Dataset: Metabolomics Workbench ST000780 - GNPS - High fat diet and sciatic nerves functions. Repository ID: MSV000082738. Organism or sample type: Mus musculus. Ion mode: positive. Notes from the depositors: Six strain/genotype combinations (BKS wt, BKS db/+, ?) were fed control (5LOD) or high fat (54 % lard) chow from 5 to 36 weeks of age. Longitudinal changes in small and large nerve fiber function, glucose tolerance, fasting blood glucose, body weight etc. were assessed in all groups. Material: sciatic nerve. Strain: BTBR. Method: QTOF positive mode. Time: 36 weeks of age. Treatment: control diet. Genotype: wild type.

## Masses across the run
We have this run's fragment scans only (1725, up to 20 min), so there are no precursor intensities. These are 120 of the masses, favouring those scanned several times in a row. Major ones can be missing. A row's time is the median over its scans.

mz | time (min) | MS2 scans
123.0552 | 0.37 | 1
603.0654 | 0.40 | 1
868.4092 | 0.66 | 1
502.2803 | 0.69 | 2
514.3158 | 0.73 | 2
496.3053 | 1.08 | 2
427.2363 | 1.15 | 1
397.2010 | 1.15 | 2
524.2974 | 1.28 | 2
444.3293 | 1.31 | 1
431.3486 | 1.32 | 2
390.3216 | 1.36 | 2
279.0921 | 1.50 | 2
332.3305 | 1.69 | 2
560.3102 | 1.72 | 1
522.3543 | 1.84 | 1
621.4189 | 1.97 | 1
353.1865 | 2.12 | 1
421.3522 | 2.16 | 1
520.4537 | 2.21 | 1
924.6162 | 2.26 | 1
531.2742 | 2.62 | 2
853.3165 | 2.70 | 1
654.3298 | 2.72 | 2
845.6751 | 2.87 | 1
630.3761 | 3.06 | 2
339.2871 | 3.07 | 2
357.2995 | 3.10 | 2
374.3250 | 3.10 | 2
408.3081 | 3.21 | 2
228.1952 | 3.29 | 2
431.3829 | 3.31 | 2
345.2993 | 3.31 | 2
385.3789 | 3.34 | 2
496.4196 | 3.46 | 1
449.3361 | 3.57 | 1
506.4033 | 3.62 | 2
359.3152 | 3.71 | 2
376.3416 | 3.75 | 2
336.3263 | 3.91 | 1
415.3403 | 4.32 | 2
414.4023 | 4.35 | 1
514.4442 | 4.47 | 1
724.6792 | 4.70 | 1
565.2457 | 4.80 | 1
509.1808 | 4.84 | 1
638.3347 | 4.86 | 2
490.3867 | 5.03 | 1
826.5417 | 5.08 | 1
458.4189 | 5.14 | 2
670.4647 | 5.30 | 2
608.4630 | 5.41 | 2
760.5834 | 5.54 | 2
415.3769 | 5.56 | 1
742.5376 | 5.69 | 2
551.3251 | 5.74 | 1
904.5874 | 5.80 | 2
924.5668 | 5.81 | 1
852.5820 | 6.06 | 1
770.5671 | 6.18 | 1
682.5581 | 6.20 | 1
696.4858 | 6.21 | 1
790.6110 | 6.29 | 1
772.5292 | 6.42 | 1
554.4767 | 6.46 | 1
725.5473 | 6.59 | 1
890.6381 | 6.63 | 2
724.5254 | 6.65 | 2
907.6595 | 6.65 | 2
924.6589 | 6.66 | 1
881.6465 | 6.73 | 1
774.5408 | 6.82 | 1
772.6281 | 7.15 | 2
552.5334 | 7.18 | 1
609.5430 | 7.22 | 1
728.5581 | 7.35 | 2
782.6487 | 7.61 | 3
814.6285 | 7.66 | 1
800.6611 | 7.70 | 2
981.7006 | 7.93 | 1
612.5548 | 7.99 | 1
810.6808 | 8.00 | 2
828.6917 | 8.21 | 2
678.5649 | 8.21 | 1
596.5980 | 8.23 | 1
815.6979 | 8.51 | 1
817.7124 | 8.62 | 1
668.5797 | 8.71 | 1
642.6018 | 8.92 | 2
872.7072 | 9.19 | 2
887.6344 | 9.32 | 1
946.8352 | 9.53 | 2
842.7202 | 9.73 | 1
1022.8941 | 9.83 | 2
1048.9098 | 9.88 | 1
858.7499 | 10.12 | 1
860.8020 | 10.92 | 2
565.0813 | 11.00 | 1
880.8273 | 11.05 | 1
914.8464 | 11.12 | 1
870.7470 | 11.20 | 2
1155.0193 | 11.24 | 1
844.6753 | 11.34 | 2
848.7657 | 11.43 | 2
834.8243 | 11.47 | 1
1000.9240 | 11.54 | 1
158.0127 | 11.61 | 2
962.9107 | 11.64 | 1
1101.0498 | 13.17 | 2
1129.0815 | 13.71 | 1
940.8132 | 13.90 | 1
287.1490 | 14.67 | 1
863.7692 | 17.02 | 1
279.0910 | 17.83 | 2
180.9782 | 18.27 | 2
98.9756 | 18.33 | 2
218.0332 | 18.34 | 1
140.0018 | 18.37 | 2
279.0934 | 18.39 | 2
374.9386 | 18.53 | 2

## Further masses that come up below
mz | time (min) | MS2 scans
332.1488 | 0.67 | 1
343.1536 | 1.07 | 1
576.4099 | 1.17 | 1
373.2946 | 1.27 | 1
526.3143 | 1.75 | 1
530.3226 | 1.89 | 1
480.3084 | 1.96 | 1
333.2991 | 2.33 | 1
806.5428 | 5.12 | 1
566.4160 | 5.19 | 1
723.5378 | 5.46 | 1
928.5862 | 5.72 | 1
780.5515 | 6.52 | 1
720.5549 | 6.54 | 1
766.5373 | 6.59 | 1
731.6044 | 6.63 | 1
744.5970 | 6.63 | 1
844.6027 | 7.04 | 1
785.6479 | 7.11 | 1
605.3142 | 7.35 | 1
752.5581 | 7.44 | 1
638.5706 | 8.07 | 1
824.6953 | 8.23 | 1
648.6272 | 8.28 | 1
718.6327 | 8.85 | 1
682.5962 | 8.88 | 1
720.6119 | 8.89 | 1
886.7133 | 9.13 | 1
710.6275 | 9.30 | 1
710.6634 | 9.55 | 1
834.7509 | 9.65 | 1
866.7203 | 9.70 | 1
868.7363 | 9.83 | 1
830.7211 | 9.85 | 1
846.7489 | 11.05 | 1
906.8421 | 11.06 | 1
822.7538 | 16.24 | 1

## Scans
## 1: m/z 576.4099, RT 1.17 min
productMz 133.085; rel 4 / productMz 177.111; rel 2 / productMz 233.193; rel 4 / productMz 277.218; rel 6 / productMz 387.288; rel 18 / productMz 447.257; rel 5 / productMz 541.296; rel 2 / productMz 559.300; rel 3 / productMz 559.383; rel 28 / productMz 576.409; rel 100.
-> Tentatively Anapoe-X-114, CC(C)(C)CC(C)(C)c1ccc(OCCOCCOCCOCCOCCOCCOCCOCCO)cc1 (C30H54O9, [M+NH4]+).
Peak assignments:
  133.085 = C6H13O3+
  177.111 = C8H17O4+
  277.218 = C18H29O2+
  447.257 = C22H39O9+
  559.383 = C30H55O9+ loss of NH3
  576.409 = precursor
Chance of each structure for C30H54O9 [M+NH4]+:
  Anapoe-X-114, CC(C)(C)CC(C)(C)c1ccc(OCCOCCOCCOCCOCCOCCOCCOCCO)cc1: 0.59
  none of these: 0.41

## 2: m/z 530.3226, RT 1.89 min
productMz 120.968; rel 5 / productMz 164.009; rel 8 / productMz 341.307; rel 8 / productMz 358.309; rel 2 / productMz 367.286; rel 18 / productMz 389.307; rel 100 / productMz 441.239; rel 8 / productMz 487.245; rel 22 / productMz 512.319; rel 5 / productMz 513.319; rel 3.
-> LPE 22:4, C27H48NO7P, [M+H]+; lysophosphatidylethanolamine by its class-specific fragments.
Peak assignments:
  120.968 = C2H2O4P+
  367.286 = C22H39O4+
  389.307 = C25H41O3+
  441.239 = C23H38O6P+ loss of C4H11NO

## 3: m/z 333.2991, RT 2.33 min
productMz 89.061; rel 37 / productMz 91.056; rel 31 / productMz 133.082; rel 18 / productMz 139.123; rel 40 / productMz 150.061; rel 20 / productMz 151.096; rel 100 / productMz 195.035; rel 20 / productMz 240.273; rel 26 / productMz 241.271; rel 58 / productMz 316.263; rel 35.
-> Tentatively 2-[2-(2-tridecoxyethoxy)ethoxy]ethanol, CCCCCCCCCCCCCOCCOCCOCCO or a related isomer (C19H40O4, [M+H]+).

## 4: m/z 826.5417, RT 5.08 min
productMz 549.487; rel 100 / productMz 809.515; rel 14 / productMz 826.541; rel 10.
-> A weak lead: PI 32:1, C41H77O13P, [M+NH4]+.
Peak assignments:
  549.487 = C35H65O4+
  809.515 = C41H78O13P+ loss of NH3
  826.541 = precursor

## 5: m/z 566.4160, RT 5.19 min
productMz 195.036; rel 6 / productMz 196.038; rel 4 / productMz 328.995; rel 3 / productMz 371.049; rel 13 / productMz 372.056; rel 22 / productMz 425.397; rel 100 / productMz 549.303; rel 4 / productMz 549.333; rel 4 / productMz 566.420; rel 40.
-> Fragments are those of a lysophosphatidylethanolamine. Mass fits LPE 24:0, C29H60NO7P, as [M+H]+.
Peak assignments:
  425.397 = C27H53O3+
  566.420 = precursor

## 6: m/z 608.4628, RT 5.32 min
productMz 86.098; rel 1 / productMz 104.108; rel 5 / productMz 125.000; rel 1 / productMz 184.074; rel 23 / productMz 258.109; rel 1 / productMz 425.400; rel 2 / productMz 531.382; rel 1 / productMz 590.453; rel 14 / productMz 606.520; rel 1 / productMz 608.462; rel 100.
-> [M+H]+ of LPC 24:0, C32H66NO7P (rule-based lipid annotation). The spectrum gives chain length, not branching or attachment site.
Peak assignments:
  104.108 = C5H14NO+
  125.000 = C2H6O4P+
  184.074 = C5H15NO4P+
  425.400 = C27H53O3+
  590.453 = C32H65NO6P+ loss of H2O
  608.462 = precursor

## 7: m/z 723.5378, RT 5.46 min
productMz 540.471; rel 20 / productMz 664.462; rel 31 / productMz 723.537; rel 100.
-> A weak lead: SM 34:2;O2, C39H77N2O6P, [M+Na]+.
Peak assignments:
  664.462 = C36H68NNaO6P+ loss of C3H9N
  723.537 = precursor

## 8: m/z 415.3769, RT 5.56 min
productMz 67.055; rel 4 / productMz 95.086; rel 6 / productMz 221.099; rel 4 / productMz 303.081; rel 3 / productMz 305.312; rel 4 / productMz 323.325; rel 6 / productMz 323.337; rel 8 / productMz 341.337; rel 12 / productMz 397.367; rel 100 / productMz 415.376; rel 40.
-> A weak lead: MG 22:0, C25H50O4, [M+H]+.
Peak assignments:
  67.055 = C5H7+
  95.086 = C7H11+
  397.367 = C25H49O3+ loss of H2O
  415.376 = precursor

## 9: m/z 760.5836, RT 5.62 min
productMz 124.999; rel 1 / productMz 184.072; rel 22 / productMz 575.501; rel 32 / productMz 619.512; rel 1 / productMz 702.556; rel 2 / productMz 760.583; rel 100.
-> Lipid: PC 34:1 (C42H82NO8P, [M+H]+).
Peak assignments:
  184.072 = C5H15NO4P+
  575.501 = C37H67O4+
  760.583 = precursor

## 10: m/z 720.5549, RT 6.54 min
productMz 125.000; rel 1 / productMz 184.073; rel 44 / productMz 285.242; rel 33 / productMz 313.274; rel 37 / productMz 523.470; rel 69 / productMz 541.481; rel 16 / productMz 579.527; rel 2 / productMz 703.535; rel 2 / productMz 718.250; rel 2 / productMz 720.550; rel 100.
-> phosphatidylcholine; PC 31:0; C39H78NO8P; [M+H]+.
Peak assignments:
  184.073 = C5H15NO4P+
  285.242 = C17H33O3+
  313.274 = C19H37O3+
  523.470 = C33H63O4+
  541.481 = C33H65O5+
  720.550 = precursor

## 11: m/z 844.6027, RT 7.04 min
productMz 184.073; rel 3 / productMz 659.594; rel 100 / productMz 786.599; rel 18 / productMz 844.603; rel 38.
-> phosphatidylserine; PS 40:2; C46H86NO10P; [M+H]+.
Peak assignments:
  786.599 = C44H85NO8P+ loss of C2H2O2
  844.603 = precursor

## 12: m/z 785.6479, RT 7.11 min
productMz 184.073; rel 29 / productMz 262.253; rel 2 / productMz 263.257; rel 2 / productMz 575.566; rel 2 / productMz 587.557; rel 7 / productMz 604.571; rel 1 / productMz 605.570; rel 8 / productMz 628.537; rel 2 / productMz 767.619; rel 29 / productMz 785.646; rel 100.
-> Level 3: SM 40:2;O2 | C45H89N2O6P | [M+H]+. Only the total of carbons and double bonds is known.
Peak assignments:
  184.073 = C5H15NO4P+
  262.253 = C18H32N+
  785.646 = precursor

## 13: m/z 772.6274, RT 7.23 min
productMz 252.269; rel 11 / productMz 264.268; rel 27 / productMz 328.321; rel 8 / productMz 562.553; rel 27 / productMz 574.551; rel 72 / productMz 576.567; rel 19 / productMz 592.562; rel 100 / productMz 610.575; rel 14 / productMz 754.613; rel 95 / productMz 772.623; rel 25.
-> Lipid HexCer 38:1;O3 (C44H85NO9, [M+H]+); chains and positions are not fixed.
Peak assignments:
  252.269 = C17H34N+
  264.268 = C18H34N+
  328.321 = C20H42NO2+
  562.553 = C37H72NO2+
  574.551 = C38H72NO2+
  576.567 = C38H74NO2+
  592.562 = C38H74NO3+
  610.575 = C38H76NO4+
  754.613 = C44H84NO8+ loss of H2O
  772.623 = precursor

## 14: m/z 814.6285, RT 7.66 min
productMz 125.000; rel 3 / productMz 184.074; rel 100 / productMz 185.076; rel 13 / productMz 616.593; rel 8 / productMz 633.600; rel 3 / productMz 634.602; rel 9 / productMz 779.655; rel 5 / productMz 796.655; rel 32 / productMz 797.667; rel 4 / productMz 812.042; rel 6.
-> phosphatidylcholine; PC 38:2; C46H88NO8P; [M+H]+.
Peak assignments:
  184.074 = C5H15NO4P+

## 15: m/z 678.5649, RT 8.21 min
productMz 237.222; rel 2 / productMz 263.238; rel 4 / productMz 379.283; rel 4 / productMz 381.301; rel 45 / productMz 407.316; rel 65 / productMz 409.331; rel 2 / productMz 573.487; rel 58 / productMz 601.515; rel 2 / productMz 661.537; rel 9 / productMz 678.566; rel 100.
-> [M+NH4]+ of TG 38:3, C41H72O6 (rule-based lipid annotation).
Peak assignments:
  263.238 = C18H31O+
  379.283 = C23H39O4+
  381.301 = C23H41O4+
  407.316 = C25H43O4+
  573.487 = C37H65O4+
  661.537 = C41H73O6+ loss of NH3
  678.566 = precursor

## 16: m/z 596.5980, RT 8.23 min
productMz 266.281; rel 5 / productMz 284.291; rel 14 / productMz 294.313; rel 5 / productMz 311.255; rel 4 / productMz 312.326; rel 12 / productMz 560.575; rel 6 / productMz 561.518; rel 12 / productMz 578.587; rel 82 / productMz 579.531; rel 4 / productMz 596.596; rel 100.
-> A weak lead: Cer 38:0;O2, C38H77NO3, [M+H]+.
Peak assignments:
  311.255 = C19H35O3+
  312.326 = C20H42NO+
  560.575 = C38H74NO+ loss of 2 H2O
  578.587 = C38H76NO2+ loss of H2O
  596.596 = precursor

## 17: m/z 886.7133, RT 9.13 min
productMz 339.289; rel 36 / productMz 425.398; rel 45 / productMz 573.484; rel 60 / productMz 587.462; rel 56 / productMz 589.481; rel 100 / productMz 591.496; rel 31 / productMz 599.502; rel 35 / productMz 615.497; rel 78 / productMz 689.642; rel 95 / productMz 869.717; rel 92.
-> A weak lead: HexCer 48:5;O3, C54H97NO9, [M+H-H2O]+.
Peak assignments:
  339.289 = C21H39O3+
  425.398 = C27H53O3+
  573.484 = C37H65O4+
  587.462 = C37H63O5+
  589.481 = C37H65O5+
  591.496 = C37H67O5+
  599.502 = C39H67O4+
  615.497 = C39H67O5+
  689.642 = C45H85O4+

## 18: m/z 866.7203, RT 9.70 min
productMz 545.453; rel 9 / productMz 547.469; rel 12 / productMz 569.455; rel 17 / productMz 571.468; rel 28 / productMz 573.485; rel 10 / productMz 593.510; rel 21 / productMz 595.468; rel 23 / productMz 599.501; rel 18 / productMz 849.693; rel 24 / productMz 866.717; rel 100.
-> Lipid: TG 52:7 (C55H92O6, [M+NH4]+). Only the total of carbons and double bonds is known.
Peak assignments:
  545.453 = C35H61O4+
  547.469 = C35H63O4+
  569.455 = C37H61O4+
  571.468 = C37H63O4+
  573.485 = C37H65O4+
  593.510 = C37H69O5+
  595.468 = C39H63O4+
  599.501 = C39H67O4+
  849.693 = C55H93O6+ loss of NH3
  866.717 = precursor

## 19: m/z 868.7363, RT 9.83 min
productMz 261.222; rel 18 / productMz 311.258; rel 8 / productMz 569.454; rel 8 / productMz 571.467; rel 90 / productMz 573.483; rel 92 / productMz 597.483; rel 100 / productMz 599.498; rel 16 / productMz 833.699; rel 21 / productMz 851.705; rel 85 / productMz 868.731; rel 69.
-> Level 3: TG 52:6 | C55H94O6 | [M+NH4]+.
Peak assignments:
  261.222 = C18H29O+
  311.258 = C19H35O3+
  569.454 = C37H61O4+
  571.467 = C37H63O4+
  573.483 = C37H65O4+
  597.483 = C39H65O4+
  833.699 = C55H93O5+ loss of H2O + NH3
  851.705 = C55H95O6+ loss of NH3
  868.731 = precursor

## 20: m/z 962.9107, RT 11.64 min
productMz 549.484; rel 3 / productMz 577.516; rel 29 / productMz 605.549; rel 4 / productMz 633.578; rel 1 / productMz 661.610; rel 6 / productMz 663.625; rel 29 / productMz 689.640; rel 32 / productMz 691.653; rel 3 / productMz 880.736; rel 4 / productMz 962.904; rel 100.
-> Lipid: TG 58:1 (C61H116O6, [M+NH4]+).
Peak assignments:
  549.484 = C35H65O4+
  577.516 = C37H69O4+
  605.549 = C39H73O4+
  633.578 = C41H77O4+
  661.610 = C43H81O4+
  663.625 = C43H83O4+
  689.640 = C45H85O4+
  962.904 = precursor

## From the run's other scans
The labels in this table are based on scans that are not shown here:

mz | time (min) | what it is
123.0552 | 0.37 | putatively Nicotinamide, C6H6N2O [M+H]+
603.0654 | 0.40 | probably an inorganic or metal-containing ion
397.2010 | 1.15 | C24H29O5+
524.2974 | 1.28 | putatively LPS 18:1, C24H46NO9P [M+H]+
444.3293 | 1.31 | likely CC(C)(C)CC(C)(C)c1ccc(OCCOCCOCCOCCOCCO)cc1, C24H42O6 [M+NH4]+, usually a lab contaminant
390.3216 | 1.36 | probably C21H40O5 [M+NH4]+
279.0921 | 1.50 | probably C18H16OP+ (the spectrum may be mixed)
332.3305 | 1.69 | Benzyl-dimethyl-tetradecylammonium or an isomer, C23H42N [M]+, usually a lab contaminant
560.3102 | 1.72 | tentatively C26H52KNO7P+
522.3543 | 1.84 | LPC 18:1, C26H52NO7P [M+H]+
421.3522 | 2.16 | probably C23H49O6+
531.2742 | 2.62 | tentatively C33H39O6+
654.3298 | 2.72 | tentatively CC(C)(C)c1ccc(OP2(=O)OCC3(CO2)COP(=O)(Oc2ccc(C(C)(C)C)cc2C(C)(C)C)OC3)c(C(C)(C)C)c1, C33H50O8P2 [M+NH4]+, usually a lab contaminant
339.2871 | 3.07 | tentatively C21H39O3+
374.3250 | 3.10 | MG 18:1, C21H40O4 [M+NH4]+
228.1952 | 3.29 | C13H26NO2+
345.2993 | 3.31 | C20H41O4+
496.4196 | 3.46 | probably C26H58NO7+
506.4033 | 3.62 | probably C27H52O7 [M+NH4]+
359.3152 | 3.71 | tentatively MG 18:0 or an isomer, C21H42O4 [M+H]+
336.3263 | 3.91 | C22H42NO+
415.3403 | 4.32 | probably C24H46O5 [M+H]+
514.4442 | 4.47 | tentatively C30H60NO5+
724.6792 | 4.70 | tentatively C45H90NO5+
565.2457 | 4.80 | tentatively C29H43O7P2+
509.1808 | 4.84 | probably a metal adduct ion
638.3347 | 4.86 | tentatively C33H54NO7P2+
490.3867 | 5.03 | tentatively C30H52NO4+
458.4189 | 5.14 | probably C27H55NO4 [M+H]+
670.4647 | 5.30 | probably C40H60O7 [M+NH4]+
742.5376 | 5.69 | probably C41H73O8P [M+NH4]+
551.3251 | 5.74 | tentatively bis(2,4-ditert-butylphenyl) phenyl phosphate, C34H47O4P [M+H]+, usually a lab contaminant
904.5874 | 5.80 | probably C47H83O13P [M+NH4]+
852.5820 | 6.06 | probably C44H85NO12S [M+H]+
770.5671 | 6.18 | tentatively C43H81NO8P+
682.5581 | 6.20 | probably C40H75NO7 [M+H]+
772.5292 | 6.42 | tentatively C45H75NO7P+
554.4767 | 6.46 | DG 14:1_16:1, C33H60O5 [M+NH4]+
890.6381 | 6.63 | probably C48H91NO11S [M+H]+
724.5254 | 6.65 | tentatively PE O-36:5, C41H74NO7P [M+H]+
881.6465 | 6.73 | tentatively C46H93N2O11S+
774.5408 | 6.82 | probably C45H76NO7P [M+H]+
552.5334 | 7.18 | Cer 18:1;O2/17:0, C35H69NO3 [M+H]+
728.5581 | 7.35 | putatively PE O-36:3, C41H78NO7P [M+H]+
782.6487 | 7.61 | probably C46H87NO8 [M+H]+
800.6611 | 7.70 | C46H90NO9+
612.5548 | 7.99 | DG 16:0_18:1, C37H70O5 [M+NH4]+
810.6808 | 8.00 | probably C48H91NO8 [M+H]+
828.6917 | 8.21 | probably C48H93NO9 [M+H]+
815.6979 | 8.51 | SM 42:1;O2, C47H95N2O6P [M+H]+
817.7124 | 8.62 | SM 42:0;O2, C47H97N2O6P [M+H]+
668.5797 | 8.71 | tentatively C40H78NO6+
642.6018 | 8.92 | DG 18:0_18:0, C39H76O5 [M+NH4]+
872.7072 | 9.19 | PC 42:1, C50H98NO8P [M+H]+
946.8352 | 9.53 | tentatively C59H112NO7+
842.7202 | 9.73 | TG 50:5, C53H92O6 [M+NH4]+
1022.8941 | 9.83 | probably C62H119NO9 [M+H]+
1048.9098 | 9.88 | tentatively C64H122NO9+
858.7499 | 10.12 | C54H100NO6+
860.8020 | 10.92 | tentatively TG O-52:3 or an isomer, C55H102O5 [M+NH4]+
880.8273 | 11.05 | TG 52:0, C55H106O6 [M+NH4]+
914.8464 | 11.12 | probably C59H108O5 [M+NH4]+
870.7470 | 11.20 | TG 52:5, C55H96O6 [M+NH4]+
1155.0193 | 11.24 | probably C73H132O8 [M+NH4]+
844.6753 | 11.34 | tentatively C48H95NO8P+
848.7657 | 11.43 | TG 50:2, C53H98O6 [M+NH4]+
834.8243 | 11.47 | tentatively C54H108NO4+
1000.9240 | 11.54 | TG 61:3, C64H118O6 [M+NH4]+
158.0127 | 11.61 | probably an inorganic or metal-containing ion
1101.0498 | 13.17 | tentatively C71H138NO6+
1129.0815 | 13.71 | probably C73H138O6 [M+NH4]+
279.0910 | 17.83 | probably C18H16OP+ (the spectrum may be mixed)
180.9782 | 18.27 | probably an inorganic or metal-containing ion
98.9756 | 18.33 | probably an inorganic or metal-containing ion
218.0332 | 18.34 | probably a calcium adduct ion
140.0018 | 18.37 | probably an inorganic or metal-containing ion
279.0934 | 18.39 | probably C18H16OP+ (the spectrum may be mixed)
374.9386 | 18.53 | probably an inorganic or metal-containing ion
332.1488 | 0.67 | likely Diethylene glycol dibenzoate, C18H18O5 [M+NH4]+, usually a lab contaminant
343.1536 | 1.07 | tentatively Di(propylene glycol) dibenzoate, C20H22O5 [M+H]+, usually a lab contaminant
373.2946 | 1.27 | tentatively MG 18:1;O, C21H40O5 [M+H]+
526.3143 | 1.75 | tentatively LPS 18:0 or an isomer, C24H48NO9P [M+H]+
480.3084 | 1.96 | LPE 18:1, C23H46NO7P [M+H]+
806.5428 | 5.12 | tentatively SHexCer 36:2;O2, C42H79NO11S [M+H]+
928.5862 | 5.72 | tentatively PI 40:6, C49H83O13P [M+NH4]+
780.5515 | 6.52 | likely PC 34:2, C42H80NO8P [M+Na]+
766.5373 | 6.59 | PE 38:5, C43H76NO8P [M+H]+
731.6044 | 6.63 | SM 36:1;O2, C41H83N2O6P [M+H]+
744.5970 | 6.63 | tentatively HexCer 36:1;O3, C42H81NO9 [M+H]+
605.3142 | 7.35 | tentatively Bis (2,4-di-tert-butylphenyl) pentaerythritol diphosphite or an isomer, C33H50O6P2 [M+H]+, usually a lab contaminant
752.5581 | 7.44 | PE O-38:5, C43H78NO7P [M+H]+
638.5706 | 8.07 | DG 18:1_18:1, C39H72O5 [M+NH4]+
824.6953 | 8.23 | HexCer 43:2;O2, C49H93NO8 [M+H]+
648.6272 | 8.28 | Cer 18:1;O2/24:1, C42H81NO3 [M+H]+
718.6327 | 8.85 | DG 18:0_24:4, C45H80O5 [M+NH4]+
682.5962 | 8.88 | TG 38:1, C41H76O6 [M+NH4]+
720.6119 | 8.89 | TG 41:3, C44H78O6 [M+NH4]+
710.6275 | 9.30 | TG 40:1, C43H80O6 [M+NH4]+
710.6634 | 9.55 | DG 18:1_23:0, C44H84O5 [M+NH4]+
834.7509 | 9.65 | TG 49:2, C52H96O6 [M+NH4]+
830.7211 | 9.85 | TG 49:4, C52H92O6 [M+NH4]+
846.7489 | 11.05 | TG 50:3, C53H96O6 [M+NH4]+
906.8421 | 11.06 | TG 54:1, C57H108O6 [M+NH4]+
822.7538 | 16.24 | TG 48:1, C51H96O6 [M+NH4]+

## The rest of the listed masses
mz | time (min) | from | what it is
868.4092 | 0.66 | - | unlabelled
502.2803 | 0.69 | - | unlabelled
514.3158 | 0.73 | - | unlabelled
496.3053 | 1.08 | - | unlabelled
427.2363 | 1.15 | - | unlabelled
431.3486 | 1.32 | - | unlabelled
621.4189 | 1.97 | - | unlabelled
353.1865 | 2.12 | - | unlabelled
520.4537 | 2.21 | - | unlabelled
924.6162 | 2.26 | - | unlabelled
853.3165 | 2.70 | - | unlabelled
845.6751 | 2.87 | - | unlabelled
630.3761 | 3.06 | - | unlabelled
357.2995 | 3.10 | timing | probably [M+H]+ of the molecule that gives 374.3250 (MG 18:1)
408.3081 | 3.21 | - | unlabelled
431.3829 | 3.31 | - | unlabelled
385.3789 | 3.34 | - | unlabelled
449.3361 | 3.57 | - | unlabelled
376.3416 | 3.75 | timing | probably [M+NH4]+ of the molecule that gives 359.3152 (tentatively MG 18:0 or an isomer)
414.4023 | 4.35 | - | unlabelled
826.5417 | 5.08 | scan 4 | tentatively PI 32:1, C41H77O13P [M+NH4]+
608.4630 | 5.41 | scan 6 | LPC 24:0, C32H66NO7P [M+H]+
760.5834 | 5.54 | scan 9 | PC 34:1, C42H82NO8P [M+H]+
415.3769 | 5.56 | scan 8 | tentatively MG 22:0, C25H50O4 [M+H]+
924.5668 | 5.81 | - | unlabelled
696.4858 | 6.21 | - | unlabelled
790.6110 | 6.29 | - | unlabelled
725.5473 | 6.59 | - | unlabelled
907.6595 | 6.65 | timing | probably [M+NH4]+ of the molecule that gives 890.6381 (C48H91NO11S)
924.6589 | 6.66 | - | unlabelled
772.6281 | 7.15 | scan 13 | HexCer 38:1;O3, C44H85NO9 [M+H]+
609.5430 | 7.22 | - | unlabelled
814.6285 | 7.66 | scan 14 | PC 38:2, C46H88NO8P [M+H]+
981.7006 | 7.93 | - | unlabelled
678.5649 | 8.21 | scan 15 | TG 38:3, C41H72O6 [M+NH4]+
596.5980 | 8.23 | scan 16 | tentatively Cer 38:0;O2, C38H77NO3 [M+H]+
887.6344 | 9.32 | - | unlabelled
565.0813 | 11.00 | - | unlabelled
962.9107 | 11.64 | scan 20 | TG 58:1, C61H116O6 [M+NH4]+
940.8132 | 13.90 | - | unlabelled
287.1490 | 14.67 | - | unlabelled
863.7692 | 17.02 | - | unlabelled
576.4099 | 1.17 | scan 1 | tentatively Anapoe-X-114, C30H54O9 [M+NH4]+, usually a lab contaminant
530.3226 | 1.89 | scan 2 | LPE 22:4, C27H48NO7P [M+H]+
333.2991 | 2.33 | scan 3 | tentatively 2-[2-(2-tridecoxyethoxy)ethoxy]ethanol or an isomer, C19H40O4 [M+H]+, usually a lab contaminant
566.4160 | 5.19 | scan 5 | LPE 24:0, C29H60NO7P [M+H]+
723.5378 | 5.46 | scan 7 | tentatively SM 34:2;O2, C39H77N2O6P [M+Na]+
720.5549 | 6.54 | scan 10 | PC 31:0, C39H78NO8P [M+H]+
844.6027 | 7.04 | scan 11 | PS 40:2, C46H86NO10P [M+H]+
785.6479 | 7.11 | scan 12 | SM 40:2;O2, C45H89N2O6P [M+H]+
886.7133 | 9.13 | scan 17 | tentatively HexCer 48:5;O3, C54H97NO9 [M+H-H2O]+
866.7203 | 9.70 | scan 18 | TG 52:7, C55H92O6 [M+NH4]+
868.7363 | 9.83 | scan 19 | TG 52:6, C55H94O6 [M+NH4]+

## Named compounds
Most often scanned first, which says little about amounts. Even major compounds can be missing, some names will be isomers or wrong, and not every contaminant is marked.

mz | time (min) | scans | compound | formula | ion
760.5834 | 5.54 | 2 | PC 34:1 | C42H82NO8P | [M+H]+
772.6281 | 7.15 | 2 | HexCer 38:1;O3 | C44H85NO9 | [M+H]+
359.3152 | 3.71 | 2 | tentatively MG 18:0 or an isomer | C21H42O4 | [M+H]+
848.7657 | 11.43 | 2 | TG 50:2 | C53H98O6 | [M+NH4]+
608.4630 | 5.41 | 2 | LPC 24:0 | C32H66NO7P | [M+H]+
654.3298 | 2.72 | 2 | tentatively CC(C)(C)c1ccc(OP2(=O)OCC3(CO2)COP(=O)(Oc2ccc(C(C)(C)C)cc2C(C)(C)C)OC3)c(C(C)(C)C)c1, usually a lab contaminant | C33H50O8P2 | [M+NH4]+
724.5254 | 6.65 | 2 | tentatively PE O-36:5 | C41H74NO7P | [M+H]+
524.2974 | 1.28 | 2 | putatively LPS 18:1 | C24H46NO9P | [M+H]+
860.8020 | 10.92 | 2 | tentatively TG O-52:3 or an isomer | C55H102O5 | [M+NH4]+
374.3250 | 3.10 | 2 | MG 18:1 | C21H40O4 | [M+NH4]+
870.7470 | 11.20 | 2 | TG 52:5 | C55H96O6 | [M+NH4]+
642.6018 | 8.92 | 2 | DG 18:0_18:0 | C39H76O5 | [M+NH4]+
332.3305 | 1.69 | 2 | Benzyl-dimethyl-tetradecylammonium or an isomer, usually a lab contaminant | C23H42N | [M]+
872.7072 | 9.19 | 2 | PC 42:1 | C50H98NO8P | [M+H]+
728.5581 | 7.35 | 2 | putatively PE O-36:3 | C41H78NO7P | [M+H]+
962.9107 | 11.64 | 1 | TG 58:1 | C61H116O6 | [M+NH4]+
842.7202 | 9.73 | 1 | TG 50:5 | C53H92O6 | [M+NH4]+
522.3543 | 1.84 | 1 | LPC 18:1 | C26H52NO7P | [M+H]+
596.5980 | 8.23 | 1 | tentatively Cer 38:0;O2 | C38H77NO3 | [M+H]+
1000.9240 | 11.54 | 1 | TG 61:3 | C64H118O6 | [M+NH4]+
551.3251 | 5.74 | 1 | tentatively bis(2,4-ditert-butylphenyl) phenyl phosphate, usually a lab contaminant | C34H47O4P | [M+H]+
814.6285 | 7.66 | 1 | PC 38:2 | C46H88NO8P | [M+H]+
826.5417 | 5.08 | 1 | tentatively PI 32:1 | C41H77O13P | [M+NH4]+
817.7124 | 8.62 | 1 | SM 42:0;O2 | C47H97N2O6P | [M+H]+
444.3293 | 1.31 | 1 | likely CC(C)(C)CC(C)(C)c1ccc(OCCOCCOCCOCCOCCO)cc1, usually a lab contaminant | C24H42O6 | [M+NH4]+
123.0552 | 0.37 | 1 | putatively Nicotinamide | C6H6N2O | [M+H]+
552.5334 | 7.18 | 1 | Cer 18:1;O2/17:0 | C35H69NO3 | [M+H]+
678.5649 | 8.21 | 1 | TG 38:3 | C41H72O6 | [M+NH4]+
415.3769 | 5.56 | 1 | tentatively MG 22:0 | C25H50O4 | [M+H]+
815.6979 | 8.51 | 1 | SM 42:1;O2 | C47H95N2O6P | [M+H]+
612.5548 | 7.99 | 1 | DG 16:0_18:1 | C37H70O5 | [M+NH4]+
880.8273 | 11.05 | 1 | TG 52:0 | C55H106O6 | [M+NH4]+
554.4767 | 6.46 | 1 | DG 14:1_16:1 | C33H60O5 | [M+NH4]+
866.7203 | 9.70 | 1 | TG 52:7 | C55H92O6 | [M+NH4]+
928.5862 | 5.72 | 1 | tentatively PI 40:6 | C49H83O13P | [M+NH4]+
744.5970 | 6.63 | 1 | tentatively HexCer 36:1;O3 | C42H81NO9 | [M+H]+
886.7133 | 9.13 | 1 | tentatively HexCer 48:5;O3 | C54H97NO9 | [M+H-H2O]+
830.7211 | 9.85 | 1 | TG 49:4 | C52H92O6 | [M+NH4]+
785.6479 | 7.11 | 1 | SM 40:2;O2 | C45H89N2O6P | [M+H]+
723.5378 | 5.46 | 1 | tentatively SM 34:2;O2 | C39H77N2O6P | [M+Na]+
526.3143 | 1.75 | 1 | tentatively LPS 18:0 or an isomer | C24H48NO9P | [M+H]+
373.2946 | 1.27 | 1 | tentatively MG 18:1;O | C21H40O5 | [M+H]+
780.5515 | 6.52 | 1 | likely PC 34:2 | C42H80NO8P | [M+Na]+
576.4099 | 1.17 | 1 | tentatively Anapoe-X-114, usually a lab contaminant | C30H54O9 | [M+NH4]+
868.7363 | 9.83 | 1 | TG 52:6 | C55H94O6 | [M+NH4]+
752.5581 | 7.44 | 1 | PE O-38:5 | C43H78NO7P | [M+H]+
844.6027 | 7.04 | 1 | PS 40:2 | C46H86NO10P | [M+H]+
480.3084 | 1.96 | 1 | LPE 18:1 | C23H46NO7P | [M+H]+
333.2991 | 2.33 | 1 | tentatively 2-[2-(2-tridecoxyethoxy)ethoxy]ethanol or an isomer, usually a lab contaminant | C19H40O4 | [M+H]+
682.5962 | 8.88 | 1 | TG 38:1 | C41H76O6 | [M+NH4]+
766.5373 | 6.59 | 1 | PE 38:5 | C43H76NO8P | [M+H]+
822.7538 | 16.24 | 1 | TG 48:1 | C51H96O6 | [M+NH4]+
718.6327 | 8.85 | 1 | DG 18:0_24:4 | C45H80O5 | [M+NH4]+
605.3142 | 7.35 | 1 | tentatively Bis (2,4-di-tert-butylphenyl) pentaerythritol diphosphite or an isomer, usually a lab contaminant | C33H50O6P2 | [M+H]+
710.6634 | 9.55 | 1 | DG 18:1_23:0 | C44H84O5 | [M+NH4]+
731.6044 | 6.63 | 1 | SM 36:1;O2 | C41H83N2O6P | [M+H]+
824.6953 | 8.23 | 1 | HexCer 43:2;O2 | C49H93NO8 | [M+H]+
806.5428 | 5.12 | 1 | tentatively SHexCer 36:2;O2 | C42H79NO11S | [M+H]+
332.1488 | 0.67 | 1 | likely Diethylene glycol dibenzoate, usually a lab contaminant | C18H18O5 | [M+NH4]+
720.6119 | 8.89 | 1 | TG 41:3 | C44H78O6 | [M+NH4]+
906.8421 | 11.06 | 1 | TG 54:1 | C57H108O6 | [M+NH4]+
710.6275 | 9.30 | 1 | TG 40:1 | C43H80O6 | [M+NH4]+
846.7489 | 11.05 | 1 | TG 50:3 | C53H96O6 | [M+NH4]+
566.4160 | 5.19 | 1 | LPE 24:0 | C29H60NO7P | [M+H]+
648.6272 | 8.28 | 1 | Cer 18:1;O2/24:1 | C42H81NO3 | [M+H]+
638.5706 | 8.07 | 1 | DG 18:1_18:1 | C39H72O5 | [M+NH4]+
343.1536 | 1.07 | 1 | tentatively Di(propylene glycol) dibenzoate, usually a lab contaminant | C20H22O5 | [M+H]+
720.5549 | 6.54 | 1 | PC 31:0 | C39H78NO8P | [M+H]+
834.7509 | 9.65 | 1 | TG 49:2 | C52H96O6 | [M+NH4]+
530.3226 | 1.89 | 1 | LPE 22:4 | C27H48NO7P | [M+H]+